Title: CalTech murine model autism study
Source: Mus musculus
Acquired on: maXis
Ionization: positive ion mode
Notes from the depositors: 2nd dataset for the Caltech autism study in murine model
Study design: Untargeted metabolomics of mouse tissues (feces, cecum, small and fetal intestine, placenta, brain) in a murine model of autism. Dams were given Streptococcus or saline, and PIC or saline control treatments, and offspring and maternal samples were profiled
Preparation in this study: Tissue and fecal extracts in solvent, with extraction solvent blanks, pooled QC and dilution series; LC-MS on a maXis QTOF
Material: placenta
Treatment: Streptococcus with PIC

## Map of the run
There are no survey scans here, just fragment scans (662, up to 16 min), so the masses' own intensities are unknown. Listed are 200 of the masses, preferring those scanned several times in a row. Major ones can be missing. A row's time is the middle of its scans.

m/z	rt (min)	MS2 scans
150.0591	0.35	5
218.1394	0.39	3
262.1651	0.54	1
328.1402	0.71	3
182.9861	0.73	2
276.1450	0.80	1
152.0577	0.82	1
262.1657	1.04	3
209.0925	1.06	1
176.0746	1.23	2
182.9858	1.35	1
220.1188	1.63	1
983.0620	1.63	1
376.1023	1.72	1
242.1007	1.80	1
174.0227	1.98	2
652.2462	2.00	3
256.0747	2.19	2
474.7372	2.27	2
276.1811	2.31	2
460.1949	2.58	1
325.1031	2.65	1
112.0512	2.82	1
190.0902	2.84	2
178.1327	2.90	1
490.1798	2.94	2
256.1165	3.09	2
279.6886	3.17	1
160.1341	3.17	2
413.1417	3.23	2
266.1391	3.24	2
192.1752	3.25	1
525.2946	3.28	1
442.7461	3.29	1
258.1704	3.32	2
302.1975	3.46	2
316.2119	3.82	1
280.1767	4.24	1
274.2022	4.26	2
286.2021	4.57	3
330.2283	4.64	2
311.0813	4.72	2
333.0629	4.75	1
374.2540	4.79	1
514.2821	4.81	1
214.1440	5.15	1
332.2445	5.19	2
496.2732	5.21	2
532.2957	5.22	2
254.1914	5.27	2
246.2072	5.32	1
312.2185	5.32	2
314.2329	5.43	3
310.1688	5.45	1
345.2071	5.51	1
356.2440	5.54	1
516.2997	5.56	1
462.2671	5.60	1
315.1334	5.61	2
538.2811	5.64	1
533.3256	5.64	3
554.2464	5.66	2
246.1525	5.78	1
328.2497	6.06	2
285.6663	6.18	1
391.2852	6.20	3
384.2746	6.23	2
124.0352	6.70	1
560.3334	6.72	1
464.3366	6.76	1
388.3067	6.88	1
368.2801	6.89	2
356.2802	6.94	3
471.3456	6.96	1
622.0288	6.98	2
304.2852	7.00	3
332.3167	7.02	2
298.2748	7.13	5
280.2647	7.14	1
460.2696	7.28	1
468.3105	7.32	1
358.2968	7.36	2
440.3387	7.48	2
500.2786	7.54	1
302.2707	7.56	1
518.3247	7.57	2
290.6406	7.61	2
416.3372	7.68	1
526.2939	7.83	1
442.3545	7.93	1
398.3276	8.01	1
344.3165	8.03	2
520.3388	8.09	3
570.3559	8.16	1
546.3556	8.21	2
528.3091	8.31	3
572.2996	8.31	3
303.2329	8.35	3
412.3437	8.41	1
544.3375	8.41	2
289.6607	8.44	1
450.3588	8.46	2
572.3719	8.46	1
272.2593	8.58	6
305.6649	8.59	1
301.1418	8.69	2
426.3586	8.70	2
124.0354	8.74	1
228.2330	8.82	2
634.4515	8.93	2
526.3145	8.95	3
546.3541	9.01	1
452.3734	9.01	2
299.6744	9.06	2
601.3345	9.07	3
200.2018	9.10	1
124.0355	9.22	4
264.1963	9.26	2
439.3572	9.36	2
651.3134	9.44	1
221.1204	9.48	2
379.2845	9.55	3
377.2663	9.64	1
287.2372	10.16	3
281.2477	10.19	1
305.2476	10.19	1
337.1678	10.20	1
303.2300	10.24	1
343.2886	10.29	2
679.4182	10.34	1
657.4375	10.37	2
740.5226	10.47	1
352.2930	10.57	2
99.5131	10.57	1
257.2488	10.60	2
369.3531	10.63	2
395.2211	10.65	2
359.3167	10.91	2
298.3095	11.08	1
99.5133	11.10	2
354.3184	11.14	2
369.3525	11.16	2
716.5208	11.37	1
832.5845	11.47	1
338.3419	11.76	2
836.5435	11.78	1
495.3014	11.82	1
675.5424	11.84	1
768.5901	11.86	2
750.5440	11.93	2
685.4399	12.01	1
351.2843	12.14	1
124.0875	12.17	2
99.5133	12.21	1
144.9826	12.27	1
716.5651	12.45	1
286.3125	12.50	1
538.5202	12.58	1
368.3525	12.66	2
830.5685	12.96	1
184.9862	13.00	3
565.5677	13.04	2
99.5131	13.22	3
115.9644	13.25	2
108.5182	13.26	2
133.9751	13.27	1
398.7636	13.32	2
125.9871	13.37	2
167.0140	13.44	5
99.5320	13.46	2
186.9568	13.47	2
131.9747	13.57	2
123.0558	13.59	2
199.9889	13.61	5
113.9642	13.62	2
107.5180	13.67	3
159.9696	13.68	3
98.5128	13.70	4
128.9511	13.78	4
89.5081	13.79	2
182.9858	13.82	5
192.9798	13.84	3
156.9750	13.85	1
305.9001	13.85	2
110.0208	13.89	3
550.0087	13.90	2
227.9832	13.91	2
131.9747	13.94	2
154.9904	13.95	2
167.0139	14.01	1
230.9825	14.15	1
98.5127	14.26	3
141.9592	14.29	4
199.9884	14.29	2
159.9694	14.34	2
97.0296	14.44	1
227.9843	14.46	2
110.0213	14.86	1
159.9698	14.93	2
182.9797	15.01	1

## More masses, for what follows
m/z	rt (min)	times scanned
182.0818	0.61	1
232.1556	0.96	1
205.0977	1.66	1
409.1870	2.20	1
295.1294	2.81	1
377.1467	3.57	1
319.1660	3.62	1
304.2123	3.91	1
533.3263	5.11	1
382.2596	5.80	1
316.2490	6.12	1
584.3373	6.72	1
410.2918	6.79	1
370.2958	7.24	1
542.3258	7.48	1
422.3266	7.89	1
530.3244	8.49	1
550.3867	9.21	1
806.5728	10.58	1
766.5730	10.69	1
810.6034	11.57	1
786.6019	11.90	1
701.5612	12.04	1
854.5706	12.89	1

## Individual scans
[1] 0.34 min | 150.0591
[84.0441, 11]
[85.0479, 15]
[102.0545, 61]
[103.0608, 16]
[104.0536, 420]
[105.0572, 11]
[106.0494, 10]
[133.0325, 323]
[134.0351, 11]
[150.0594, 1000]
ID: C5H11NO2S, seen as [M+H]+; assigned to Methionine, CSCCC(N)C(=O)O. Likely class: Carboxylic acids and derivatives.
Structure candidates for C5H11NO2S [M+H]+, most likely first:
- Methionine, CSCCC(N)C(=O)O (91%)
- not listed (9%)
Peaks:
- 102.0545 C4H8NO2+ (CH4S lost)
- 104.0536 C4H10NS+ (CH2O2 lost)
- 133.0325 C5H9O2S+ (NH3 lost)
- 150.0594 C5H12NO2S+ precursor

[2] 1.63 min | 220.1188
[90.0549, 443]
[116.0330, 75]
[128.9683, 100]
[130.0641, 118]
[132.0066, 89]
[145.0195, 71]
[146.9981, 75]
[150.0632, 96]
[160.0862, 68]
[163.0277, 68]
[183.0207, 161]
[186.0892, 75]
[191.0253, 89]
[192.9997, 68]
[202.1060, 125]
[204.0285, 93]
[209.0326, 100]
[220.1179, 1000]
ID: [M+H]+ of C9H17NO5; a weak lead is pantothenic acid, CC(C)(CO)C(O)C(=O)NCCC(=O)O or something close to it.

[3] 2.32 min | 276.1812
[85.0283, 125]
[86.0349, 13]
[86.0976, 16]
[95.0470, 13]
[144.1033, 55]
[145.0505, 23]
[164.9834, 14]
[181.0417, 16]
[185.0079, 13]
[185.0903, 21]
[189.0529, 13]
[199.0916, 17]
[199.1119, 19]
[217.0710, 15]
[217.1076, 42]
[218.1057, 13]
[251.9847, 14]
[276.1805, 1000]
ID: acylcarnitine; CAR 6:0;O; C13H25NO5; [M+H]+.
Peaks:
- 85.0283 C4H5O2+ (C9H21NO3 lost)
- 86.0976 C5H12N+ (C8H14O5 lost)
- 144.1033 C7H14NO2+ (C6H12O3 lost)
- 145.0505 C6H9O4+ (C7H17NO lost)
- 217.1076 C10H17O5+ (C3H9N lost)
- 276.1805 C13H26NO5+ precursor

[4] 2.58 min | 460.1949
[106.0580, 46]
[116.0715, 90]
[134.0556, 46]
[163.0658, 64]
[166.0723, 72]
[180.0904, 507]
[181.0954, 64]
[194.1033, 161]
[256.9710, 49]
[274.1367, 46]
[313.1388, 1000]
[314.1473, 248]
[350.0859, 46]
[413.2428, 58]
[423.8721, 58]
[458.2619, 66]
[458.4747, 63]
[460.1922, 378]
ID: [M+H]+ of C20H25N7O6: 5-methyltetrahydrofolic acid, CN1c2c(nc(N)[nH]c2=O)NCC1CNc1ccc(C(=O)NC(CCC(=O)O)C(=O)O)cc1, or an isomer much like it. Likely class: Pteridines and derivatives.
Structure candidates for C20H25N7O6 [M+H]+, most likely first:
- 5-methyltetrahydrofolic acid, CN1c2c(nc(N)[nH]c2=O)NCC1CNc1ccc(C(=O)NC(CCC(=O)O)C(=O)O)cc1 (45%)
- not listed (55%)
Peaks:
- 116.0715 C5H10NO2+
- 134.0556 C3H8N3O3+
- 180.0904 C9H12N2O2+•
- 313.1388 C12H19N5O5+•
- 314.1473 C12H20N5O5+ (C8H6N2O lost)
- 350.0859 C12H12N7O6+ (C8H14 lost)
- 460.1922 C20H26N7O6+ precursor

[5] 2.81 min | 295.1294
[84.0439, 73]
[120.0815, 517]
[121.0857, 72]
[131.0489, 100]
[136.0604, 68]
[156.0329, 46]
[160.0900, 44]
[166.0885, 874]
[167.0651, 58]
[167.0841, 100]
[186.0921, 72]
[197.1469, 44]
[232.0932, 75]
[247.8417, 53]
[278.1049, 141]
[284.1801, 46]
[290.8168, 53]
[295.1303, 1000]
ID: Tentatively Glutamylphenylalanine, NC(CCC(=O)NC(Cc1ccccc1)C(=O)O)C(=O)O (C14H18N2O5, [M+H]+).

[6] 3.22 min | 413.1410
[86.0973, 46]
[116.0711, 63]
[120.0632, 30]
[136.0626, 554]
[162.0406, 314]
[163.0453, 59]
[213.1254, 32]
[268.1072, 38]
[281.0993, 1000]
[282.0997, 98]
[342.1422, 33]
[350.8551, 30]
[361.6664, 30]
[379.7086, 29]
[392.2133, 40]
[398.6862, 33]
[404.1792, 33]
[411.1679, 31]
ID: Formula C15H20N6O8, ion [M+H]+. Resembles N6-Threonylcarbamoyladenosine (CC(O)C(NC(=O)Nc1ncnc2c1ncn2C1OC(CO)C(O)C1O)C(=O)O) but not peak for peak; possibly an isomer. (Nucleosides, nucleotides, and analogues / Purine nucleosides).
Peaks:
- 136.0626 C5H6N5+

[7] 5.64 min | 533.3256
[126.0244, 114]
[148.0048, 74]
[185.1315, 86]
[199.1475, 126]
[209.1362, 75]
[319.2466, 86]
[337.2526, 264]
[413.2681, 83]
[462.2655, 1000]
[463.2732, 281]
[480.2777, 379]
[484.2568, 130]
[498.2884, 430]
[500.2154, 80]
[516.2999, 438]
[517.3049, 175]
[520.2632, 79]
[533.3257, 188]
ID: Level 3: C26H45NO7S | [M+NH4]+ | Taurocholic acid or isomer | CC(CCC(=O)NCCS(=O)(=O)O)C1CCC2C3C(O)CC4CC(O)CCC4(C)C3CC(O)C12C. (Lipids and lipid-like molecules > Steroids and steroid derivatives).
Peaks:
- 126.0244 C5H6N2S+•
- 209.1362 C13H21S+
- 319.2466 C21H35S+
- 463.2732 C23H43O7S+ (C3H6N2 lost)
- 480.2777 C26H42NO5S+ (2 H2O + NH3 lost)
- 498.2884 C26H44NO6S+ (H2O + NH3 lost)
- 516.2999 C26H46NO7S+ (NH3 lost)
- 533.3257 C26H49N2O7S+ precursor

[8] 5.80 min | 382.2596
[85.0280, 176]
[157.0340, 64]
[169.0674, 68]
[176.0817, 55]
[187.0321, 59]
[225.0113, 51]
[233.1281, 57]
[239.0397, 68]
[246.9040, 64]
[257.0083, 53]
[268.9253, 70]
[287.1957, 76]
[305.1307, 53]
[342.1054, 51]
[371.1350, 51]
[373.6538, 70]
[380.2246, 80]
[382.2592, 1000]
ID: [M+H]+ of CAR 14:3;O, C21H35NO5 (rule-based lipid annotation).
Peaks:
- 85.0280 C4H5O2+
- 382.2592 C21H36NO5+ precursor

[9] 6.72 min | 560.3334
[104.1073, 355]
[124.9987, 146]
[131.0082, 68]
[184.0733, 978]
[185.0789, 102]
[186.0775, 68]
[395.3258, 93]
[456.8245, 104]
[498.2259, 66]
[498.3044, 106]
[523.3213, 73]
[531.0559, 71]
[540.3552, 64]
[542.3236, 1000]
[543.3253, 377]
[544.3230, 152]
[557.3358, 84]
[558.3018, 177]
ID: Probably LPC 20:4;O, C28H50NO8P, as [M+H]+. A better scan would help confirm this.
Peaks:
- 104.1073 C5H14NO+
- 184.0733 C5H15NO4P+
- 542.3236 C28H49NO7P+ (H2O lost)

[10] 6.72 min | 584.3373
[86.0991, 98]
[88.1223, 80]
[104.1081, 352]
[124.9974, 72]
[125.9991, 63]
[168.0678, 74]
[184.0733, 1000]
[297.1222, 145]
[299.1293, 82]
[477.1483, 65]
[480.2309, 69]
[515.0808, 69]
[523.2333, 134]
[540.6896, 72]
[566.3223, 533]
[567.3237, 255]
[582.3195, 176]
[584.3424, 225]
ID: A weak lead: PC 22:5, C30H50NO8P, [M+H]+.
Peaks:
- 104.1081 C5H14NO+
- 184.0733 C5H15NO4P+
- 299.1293 C18H19O4+
- 584.3424 C30H51NO8P+ precursor

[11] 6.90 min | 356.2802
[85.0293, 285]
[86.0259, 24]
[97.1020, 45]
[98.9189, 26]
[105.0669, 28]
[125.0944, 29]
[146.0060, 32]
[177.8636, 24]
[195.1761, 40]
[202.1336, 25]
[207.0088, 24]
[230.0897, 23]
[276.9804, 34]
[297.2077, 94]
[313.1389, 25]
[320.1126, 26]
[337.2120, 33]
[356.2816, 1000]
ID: [M+H]+ of CAR 13:1, C20H37NO4 (rule-based lipid annotation).
Peaks:
- 85.0293 C4H5O2+
- 97.1020 C7H13+
- 195.1761 C13H23O+ (C7H15NO3 lost)
- 297.2077 C17H29O4+ (C3H9N lost)
- 356.2816 C20H38NO4+ precursor

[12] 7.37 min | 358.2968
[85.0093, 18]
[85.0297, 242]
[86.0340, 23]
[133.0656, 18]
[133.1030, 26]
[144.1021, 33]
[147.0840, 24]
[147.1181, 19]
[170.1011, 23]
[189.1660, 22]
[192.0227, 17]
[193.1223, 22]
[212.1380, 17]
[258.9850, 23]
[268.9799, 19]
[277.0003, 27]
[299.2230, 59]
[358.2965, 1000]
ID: [M+H]+ of CAR 13:0, C20H39NO4 (rule-based lipid annotation).
Peaks:
- 85.0297 C4H5O2+
- 133.0656 C9H9O+
- 144.1021 C7H14NO2+
- 147.1181 C11H15+
- 193.1223 C12H17O2+
- 299.2230 C17H31O4+ (C3H9N lost)
- 358.2965 C20H40NO4+ precursor

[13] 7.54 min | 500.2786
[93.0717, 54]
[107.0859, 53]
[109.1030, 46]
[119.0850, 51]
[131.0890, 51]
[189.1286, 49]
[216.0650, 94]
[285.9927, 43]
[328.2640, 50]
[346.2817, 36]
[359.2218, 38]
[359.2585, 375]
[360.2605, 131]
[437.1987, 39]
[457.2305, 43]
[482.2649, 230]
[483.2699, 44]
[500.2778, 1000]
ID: Fragments are those of a lysophosphatidylethanolamine. Mass fits LPE 20:5, C25H42NO7P, as [M+H]+. Double-bond position and branching are not determined.
Peaks:
- 107.0859 C8H11+
- 119.0850 C9H11+
- 189.1286 C13H17O+
- 216.0650 C5H15NO6P+
- 328.2640 C22H34NO+ (C3H9O6P lost)
- 359.2585 C23H35O3+ (C2H8NO4P lost)
- 500.2778 C25H43NO7P+ precursor

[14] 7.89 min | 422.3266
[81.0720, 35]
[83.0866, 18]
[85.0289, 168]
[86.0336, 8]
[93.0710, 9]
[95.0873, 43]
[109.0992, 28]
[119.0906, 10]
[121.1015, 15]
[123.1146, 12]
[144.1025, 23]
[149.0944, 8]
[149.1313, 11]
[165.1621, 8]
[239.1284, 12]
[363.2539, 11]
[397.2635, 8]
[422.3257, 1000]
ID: Level 3: CAR 18:3 | C25H43NO4 | [M+H]+.
Peaks:
- 83.0866 C6H11+
- 85.0289 C4H5O2+
- 93.0710 C7H9+
- 121.1015 C9H13+
- 144.1025 C7H14NO2+
- 239.1284 C13H19O4+ (C12H25N lost)
- 363.2539 C22H35O4+ (C3H9N lost)
- 422.3257 C25H44NO4+ precursor

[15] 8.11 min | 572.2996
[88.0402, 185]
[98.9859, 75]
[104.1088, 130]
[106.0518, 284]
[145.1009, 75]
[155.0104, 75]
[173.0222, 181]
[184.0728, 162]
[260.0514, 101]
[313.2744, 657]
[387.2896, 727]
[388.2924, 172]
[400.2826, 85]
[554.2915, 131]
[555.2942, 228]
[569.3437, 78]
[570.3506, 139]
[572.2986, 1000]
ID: Probably LPS 22:5, C28H46NO9P, as [M+H]+.
Peaks:
- 88.0402 C3H6NO2+
- 145.1009 C11H13+
- 155.0104 C3H8O5P+
- 173.0222 C3H10O6P+
- 313.2744 C19H37O3+
- 387.2896 C25H39O3+ (C3H8NO6P lost)
- 554.2915 C28H45NO8P+ (H2O lost)
- 572.2986 C28H47NO9P+ precursor

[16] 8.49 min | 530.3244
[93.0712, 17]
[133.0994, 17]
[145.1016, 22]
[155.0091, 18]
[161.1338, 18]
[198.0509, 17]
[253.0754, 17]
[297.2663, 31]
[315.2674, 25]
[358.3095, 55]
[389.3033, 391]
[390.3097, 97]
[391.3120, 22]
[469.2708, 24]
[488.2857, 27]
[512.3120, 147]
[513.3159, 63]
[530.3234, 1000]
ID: lysophosphatidylethanolamine; LPE 22:4; C27H48NO7P; [M+H]+.
Peaks:
- 93.0712 C7H9+
- 145.1016 C11H13+
- 161.1338 C12H17+
- 469.2708 C25H42O6P+ (C2H7NO lost)
- 530.3234 C27H49NO7P+ precursor

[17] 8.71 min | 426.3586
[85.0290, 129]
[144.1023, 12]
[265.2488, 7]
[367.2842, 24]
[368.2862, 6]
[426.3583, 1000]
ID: acylcarnitine; CAR 18:1; C25H47NO4; [M+H]+.
Peaks:
- 85.0290 C4H5O2+
- 144.1023 C7H14NO2+
- 367.2842 C22H39O4+ (C3H9N lost)
- 426.3583 C25H48NO4+ precursor

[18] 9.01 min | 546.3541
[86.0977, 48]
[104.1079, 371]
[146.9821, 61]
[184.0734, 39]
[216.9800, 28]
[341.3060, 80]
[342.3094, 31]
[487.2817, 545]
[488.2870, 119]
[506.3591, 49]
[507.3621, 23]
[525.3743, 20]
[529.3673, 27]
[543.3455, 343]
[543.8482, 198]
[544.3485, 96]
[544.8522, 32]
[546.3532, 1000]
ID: Probably LPC 18:0, C26H54NO7P, as [M+Na]+.
Peaks:
- 86.0977 C5H12N+
- 104.1079 C5H14NO+
- 146.9821 C2H5NaO4P+
- 341.3060 C21H41O3+
- 487.2817 C23H45NaO7P+ (C3H9N lost)
- 546.3532 C26H54NNaO7P+ precursor

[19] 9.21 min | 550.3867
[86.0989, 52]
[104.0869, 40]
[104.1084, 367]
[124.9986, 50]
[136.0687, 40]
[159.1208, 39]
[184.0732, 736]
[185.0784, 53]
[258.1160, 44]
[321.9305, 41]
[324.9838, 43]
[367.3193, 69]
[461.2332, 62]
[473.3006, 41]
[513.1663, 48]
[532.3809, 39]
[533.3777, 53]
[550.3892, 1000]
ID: Lipid: LPC 20:1 (C28H56NO7P, [M+H]+). The chain is known only by its carbons and double bonds.
Peaks:
- 184.0732 C5H15NO4P+
- 532.3809 C28H55NO6P+ (H2O lost)
- 550.3892 C28H57NO7P+ precursor

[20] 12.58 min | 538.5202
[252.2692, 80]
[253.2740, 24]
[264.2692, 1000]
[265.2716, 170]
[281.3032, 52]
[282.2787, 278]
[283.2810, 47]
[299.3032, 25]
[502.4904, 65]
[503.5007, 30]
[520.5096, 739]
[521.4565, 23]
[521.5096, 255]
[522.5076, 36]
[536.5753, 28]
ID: The fragments point to ceramide: Cer 18:1;O2/16:0, C34H67NO3, [M+H]+.
Peaks:
- 252.2692 C17H34N+
- 264.2692 C18H34N+
- 282.2787 C18H36NO+
- 520.5096 C34H66NO2+ (H2O lost)

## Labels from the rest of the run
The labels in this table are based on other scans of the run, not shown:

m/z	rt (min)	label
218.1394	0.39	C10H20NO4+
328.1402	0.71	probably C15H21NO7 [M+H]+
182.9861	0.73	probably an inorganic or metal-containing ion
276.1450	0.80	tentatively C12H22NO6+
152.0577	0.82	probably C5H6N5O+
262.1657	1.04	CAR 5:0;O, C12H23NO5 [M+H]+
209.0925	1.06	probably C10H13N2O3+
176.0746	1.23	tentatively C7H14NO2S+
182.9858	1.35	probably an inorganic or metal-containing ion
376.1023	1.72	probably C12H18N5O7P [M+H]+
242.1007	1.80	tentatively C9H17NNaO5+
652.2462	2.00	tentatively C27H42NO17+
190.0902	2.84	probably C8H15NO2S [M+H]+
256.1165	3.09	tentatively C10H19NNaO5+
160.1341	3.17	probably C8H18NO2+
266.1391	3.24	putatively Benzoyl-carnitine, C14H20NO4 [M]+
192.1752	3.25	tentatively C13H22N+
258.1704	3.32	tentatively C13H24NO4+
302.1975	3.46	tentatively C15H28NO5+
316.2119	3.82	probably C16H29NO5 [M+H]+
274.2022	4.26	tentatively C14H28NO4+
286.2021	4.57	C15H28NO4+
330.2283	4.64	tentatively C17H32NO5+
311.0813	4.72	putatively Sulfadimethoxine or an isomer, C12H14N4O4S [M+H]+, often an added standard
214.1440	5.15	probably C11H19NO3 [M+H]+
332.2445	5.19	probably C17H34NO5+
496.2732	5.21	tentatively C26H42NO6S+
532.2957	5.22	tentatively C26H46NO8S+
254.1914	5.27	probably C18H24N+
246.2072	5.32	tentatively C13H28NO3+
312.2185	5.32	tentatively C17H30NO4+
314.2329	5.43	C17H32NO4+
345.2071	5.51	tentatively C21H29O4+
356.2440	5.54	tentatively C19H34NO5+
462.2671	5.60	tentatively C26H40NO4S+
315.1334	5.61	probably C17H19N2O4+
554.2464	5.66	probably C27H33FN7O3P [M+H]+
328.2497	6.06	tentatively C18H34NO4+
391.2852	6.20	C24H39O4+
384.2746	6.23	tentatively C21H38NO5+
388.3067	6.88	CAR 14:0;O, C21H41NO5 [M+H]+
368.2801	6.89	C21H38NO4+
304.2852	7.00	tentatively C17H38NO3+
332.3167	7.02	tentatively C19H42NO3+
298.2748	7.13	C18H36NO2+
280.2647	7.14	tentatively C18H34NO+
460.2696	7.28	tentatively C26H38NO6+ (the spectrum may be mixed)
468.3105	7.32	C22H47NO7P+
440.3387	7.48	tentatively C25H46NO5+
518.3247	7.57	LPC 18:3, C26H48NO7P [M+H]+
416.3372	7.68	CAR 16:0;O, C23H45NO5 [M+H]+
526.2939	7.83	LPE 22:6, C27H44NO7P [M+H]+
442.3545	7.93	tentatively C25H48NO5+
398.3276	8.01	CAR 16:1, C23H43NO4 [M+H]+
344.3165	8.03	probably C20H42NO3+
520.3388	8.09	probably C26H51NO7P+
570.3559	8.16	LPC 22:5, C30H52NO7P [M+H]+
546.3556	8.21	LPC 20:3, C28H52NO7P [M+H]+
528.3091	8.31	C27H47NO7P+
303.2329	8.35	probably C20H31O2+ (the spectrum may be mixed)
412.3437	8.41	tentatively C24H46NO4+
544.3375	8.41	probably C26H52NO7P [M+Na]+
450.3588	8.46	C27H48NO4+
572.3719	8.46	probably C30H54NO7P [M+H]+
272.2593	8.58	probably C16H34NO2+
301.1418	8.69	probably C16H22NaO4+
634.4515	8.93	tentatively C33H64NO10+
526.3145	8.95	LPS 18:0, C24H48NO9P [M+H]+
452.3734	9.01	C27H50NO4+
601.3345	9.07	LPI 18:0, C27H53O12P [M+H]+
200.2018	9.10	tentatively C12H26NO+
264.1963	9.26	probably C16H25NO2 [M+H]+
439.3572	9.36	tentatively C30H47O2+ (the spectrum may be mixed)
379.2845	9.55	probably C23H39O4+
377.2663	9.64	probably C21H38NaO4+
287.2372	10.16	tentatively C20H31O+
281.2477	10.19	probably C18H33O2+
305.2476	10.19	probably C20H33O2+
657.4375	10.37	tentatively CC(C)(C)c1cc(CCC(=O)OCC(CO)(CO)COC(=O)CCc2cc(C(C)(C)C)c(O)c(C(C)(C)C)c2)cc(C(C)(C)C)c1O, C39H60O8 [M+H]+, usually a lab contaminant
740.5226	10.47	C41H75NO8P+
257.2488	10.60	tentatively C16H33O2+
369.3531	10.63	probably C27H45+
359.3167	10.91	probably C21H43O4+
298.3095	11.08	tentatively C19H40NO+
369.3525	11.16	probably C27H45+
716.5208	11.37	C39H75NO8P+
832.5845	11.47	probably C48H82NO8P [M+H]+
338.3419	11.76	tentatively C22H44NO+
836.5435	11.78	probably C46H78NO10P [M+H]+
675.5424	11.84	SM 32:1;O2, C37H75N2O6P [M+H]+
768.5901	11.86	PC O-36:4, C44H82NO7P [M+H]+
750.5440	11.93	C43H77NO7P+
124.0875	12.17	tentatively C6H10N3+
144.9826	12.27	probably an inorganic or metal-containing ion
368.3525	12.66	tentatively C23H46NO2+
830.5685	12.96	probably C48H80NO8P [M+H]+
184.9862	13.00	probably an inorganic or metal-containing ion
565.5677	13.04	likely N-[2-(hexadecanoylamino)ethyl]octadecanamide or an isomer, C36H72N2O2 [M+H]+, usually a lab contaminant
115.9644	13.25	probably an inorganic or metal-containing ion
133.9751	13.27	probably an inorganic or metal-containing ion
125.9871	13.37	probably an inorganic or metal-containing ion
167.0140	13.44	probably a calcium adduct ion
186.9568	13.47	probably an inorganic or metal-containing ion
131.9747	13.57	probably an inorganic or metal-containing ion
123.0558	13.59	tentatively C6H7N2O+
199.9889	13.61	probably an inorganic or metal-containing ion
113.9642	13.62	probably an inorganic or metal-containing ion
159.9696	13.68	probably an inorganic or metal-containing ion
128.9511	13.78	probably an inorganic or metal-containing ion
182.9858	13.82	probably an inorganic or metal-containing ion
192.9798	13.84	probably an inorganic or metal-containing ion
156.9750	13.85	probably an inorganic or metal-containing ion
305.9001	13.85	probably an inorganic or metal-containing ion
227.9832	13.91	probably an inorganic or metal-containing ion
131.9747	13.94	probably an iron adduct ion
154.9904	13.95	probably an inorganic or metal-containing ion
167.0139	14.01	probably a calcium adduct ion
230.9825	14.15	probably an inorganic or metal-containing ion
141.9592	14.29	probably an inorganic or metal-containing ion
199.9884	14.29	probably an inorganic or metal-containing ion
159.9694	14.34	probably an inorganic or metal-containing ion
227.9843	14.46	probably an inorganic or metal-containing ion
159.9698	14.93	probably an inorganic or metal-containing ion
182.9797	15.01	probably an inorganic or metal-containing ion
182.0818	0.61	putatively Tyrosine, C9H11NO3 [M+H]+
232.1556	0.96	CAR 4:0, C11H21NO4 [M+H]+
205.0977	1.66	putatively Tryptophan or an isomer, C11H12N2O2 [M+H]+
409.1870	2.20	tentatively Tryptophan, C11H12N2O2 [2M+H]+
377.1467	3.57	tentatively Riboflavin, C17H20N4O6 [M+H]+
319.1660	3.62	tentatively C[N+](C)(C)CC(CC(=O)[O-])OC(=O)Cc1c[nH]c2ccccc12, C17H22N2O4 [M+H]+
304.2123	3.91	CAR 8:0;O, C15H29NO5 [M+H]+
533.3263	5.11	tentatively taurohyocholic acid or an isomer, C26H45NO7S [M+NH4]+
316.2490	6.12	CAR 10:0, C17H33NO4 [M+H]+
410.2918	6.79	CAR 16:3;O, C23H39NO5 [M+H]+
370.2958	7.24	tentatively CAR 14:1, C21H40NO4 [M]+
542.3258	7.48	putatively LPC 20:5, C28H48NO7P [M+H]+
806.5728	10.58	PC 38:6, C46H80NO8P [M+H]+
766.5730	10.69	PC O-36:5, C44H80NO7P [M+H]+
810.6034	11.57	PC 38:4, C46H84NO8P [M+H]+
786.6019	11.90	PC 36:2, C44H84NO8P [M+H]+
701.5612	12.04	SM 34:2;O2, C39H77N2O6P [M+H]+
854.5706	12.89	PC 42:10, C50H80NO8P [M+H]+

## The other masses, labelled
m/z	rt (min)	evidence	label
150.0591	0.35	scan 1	Methionine, C5H11NO2S [M+H]+
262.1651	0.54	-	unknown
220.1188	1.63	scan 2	tentatively pantothenic acid or an isomer, C9H17NO5 [M+H]+
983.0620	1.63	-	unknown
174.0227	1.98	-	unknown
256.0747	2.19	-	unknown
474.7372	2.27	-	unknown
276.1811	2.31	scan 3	CAR 6:0;O, C13H25NO5 [M+H]+
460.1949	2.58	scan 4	5-methyltetrahydrofolic acid or an isomer, C20H25N7O6 [M+H]+
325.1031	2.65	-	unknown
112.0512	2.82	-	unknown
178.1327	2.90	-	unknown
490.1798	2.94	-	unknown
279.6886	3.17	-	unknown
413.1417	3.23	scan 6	tentatively N6-Threonylcarbamoyladenosine or an isomer, C15H20N6O8 [M+H]+
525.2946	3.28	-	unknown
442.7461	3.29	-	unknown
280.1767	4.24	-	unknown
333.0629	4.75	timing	probably [M+Na]+ of the molecule that gives 311.0813 (putatively Sulfadimethoxine or an isomer), often an added standard
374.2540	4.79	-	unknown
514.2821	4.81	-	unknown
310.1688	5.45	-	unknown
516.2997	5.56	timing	probably [M+H]+ of the molecule that gives 533.3256 (tentatively Taurocholic acid or an isomer)
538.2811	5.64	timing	probably [M+Na]+ of the molecule that gives 533.3256 (tentatively Taurocholic acid or an isomer)
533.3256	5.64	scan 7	tentatively Taurocholic acid or an isomer, C26H45NO7S [M+NH4]+
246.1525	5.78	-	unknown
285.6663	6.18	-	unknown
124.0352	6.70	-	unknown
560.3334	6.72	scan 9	likely LPC 20:4;O, C28H50NO8P [M+H]+
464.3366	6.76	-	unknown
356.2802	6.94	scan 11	CAR 13:1, C20H37NO4 [M+H]+
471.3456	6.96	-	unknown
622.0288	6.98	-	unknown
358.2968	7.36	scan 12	CAR 13:0, C20H39NO4 [M+H]+
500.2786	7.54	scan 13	LPE 20:5, C25H42NO7P [M+H]+
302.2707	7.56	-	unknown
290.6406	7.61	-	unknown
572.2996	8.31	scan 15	likely LPS 22:5, C28H46NO9P [M+H]+
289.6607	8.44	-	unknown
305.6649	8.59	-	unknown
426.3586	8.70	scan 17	CAR 18:1, C25H47NO4 [M+H]+
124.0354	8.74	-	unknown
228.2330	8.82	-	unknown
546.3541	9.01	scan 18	likely LPC 18:0, C26H54NO7P [M+Na]+
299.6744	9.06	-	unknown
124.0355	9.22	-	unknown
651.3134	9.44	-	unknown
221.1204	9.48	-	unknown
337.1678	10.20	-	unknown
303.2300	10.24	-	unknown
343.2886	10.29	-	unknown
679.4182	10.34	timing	probably [M+Na]+ of the molecule that gives 657.4375 (C39H60O8), usually a lab contaminant
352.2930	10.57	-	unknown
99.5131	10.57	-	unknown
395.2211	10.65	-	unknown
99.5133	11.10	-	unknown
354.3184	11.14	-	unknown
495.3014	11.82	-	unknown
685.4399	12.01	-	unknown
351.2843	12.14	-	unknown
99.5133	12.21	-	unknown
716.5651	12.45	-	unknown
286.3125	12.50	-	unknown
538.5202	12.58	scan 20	Cer 18:1;O2/16:0, C34H67NO3 [M+H]+
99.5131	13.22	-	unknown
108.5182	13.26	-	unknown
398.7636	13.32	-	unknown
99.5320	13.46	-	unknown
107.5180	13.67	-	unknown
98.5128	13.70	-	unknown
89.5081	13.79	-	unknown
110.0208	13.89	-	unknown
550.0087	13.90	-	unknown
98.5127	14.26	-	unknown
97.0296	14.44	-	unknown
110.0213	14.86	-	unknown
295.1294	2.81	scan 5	tentatively Glutamylphenylalanine, C14H18N2O5 [M+H]+
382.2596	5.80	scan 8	CAR 14:3;O, C21H35NO5 [M+H]+
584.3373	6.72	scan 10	tentatively PC 22:5, C30H50NO8P [M+H]+
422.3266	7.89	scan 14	CAR 18:3, C25H43NO4 [M+H]+
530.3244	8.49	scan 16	LPE 22:4, C27H48NO7P [M+H]+
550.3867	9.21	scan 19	LPC 20:1, C28H56NO7P [M+H]+

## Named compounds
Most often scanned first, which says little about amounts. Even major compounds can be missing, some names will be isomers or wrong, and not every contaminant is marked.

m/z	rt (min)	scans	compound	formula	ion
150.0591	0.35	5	Methionine	C5H11NO2S	[M+H]+
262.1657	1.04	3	CAR 5:0;O	C12H23NO5	[M+H]+
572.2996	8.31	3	likely LPS 22:5	C28H46NO9P	[M+H]+
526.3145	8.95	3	LPS 18:0	C24H48NO9P	[M+H]+
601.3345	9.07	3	LPI 18:0	C27H53O12P	[M+H]+
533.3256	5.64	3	tentatively Taurocholic acid or an isomer	C26H45NO7S	[M+NH4]+
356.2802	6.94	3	CAR 13:1	C20H37NO4	[M+H]+
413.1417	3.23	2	tentatively N6-Threonylcarbamoyladenosine or an isomer	C15H20N6O8	[M+H]+
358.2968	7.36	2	CAR 13:0	C20H39NO4	[M+H]+
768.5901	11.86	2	PC O-36:4	C44H82NO7P	[M+H]+
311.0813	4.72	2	putatively Sulfadimethoxine or an isomer, often an added standard	C12H14N4O4S	[M+H]+
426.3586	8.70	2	CAR 18:1	C25H47NO4	[M+H]+
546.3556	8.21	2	LPC 20:3	C28H52NO7P	[M+H]+
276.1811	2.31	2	CAR 6:0;O	C13H25NO5	[M+H]+
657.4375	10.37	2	tentatively CC(C)(C)c1cc(CCC(=O)OCC(CO)(CO)COC(=O)CCc2cc(C(C)(C)C)c(O)c(C(C)(C)C)c2)cc(C(C)(C)C)c1O, usually a lab contaminant	C39H60O8	[M+H]+
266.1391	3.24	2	putatively Benzoyl-carnitine	C14H20NO4	[M]+
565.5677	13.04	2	likely N-[2-(hexadecanoylamino)ethyl]octadecanamide or an isomer, usually a lab contaminant	C36H72N2O2	[M+H]+
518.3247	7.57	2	LPC 18:3	C26H48NO7P	[M+H]+
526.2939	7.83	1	LPE 22:6	C27H44NO7P	[M+H]+
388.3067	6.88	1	CAR 14:0;O	C21H41NO5	[M+H]+
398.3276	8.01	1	CAR 16:1	C23H43NO4	[M+H]+
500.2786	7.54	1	LPE 20:5	C25H42NO7P	[M+H]+
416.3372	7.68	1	CAR 16:0;O	C23H45NO5	[M+H]+
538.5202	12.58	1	Cer 18:1;O2/16:0	C34H67NO3	[M+H]+
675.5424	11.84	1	SM 32:1;O2	C37H75N2O6P	[M+H]+
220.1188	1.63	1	tentatively pantothenic acid or an isomer	C9H17NO5	[M+H]+
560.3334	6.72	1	likely LPC 20:4;O	C28H50NO8P	[M+H]+
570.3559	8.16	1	LPC 22:5	C30H52NO7P	[M+H]+
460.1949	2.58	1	5-methyltetrahydrofolic acid or an isomer	C20H25N7O6	[M+H]+
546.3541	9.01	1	likely LPC 18:0	C26H54NO7P	[M+Na]+
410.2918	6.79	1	CAR 16:3;O	C23H39NO5	[M+H]+
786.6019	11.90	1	PC 36:2	C44H84NO8P	[M+H]+
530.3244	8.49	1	LPE 22:4	C27H48NO7P	[M+H]+
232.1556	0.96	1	CAR 4:0	C11H21NO4	[M+H]+
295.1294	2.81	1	tentatively Glutamylphenylalanine	C14H18N2O5	[M+H]+
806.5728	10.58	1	PC 38:6	C46H80NO8P	[M+H]+
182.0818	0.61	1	putatively Tyrosine	C9H11NO3	[M+H]+
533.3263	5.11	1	tentatively taurohyocholic acid or an isomer	C26H45NO7S	[M+NH4]+
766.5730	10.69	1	PC O-36:5	C44H80NO7P	[M+H]+
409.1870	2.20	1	tentatively Tryptophan	C11H12N2O2	[2M+H]+
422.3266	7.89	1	CAR 18:3	C25H43NO4	[M+H]+
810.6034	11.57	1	PC 38:4	C46H84NO8P	[M+H]+
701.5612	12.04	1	SM 34:2;O2	C39H77N2O6P	[M+H]+
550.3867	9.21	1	LPC 20:1	C28H56NO7P	[M+H]+
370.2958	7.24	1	tentatively CAR 14:1	C21H40NO4	[M]+
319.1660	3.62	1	tentatively C[N+](C)(C)CC(CC(=O)[O-])OC(=O)Cc1c[nH]c2ccccc12	C17H22N2O4	[M+H]+
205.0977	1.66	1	putatively Tryptophan or an isomer	C11H12N2O2	[M+H]+
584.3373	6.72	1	tentatively PC 22:5	C30H50NO8P	[M+H]+
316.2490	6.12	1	CAR 10:0	C17H33NO4	[M+H]+
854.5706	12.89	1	PC 42:10	C50H80NO8P	[M+H]+
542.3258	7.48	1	putatively LPC 20:5	C28H48NO7P	[M+H]+
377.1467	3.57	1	tentatively Riboflavin	C17H20N4O6	[M+H]+
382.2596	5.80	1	CAR 14:3;O	C21H35NO5	[M+H]+
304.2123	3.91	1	CAR 8:0;O	C15H29NO5	[M+H]+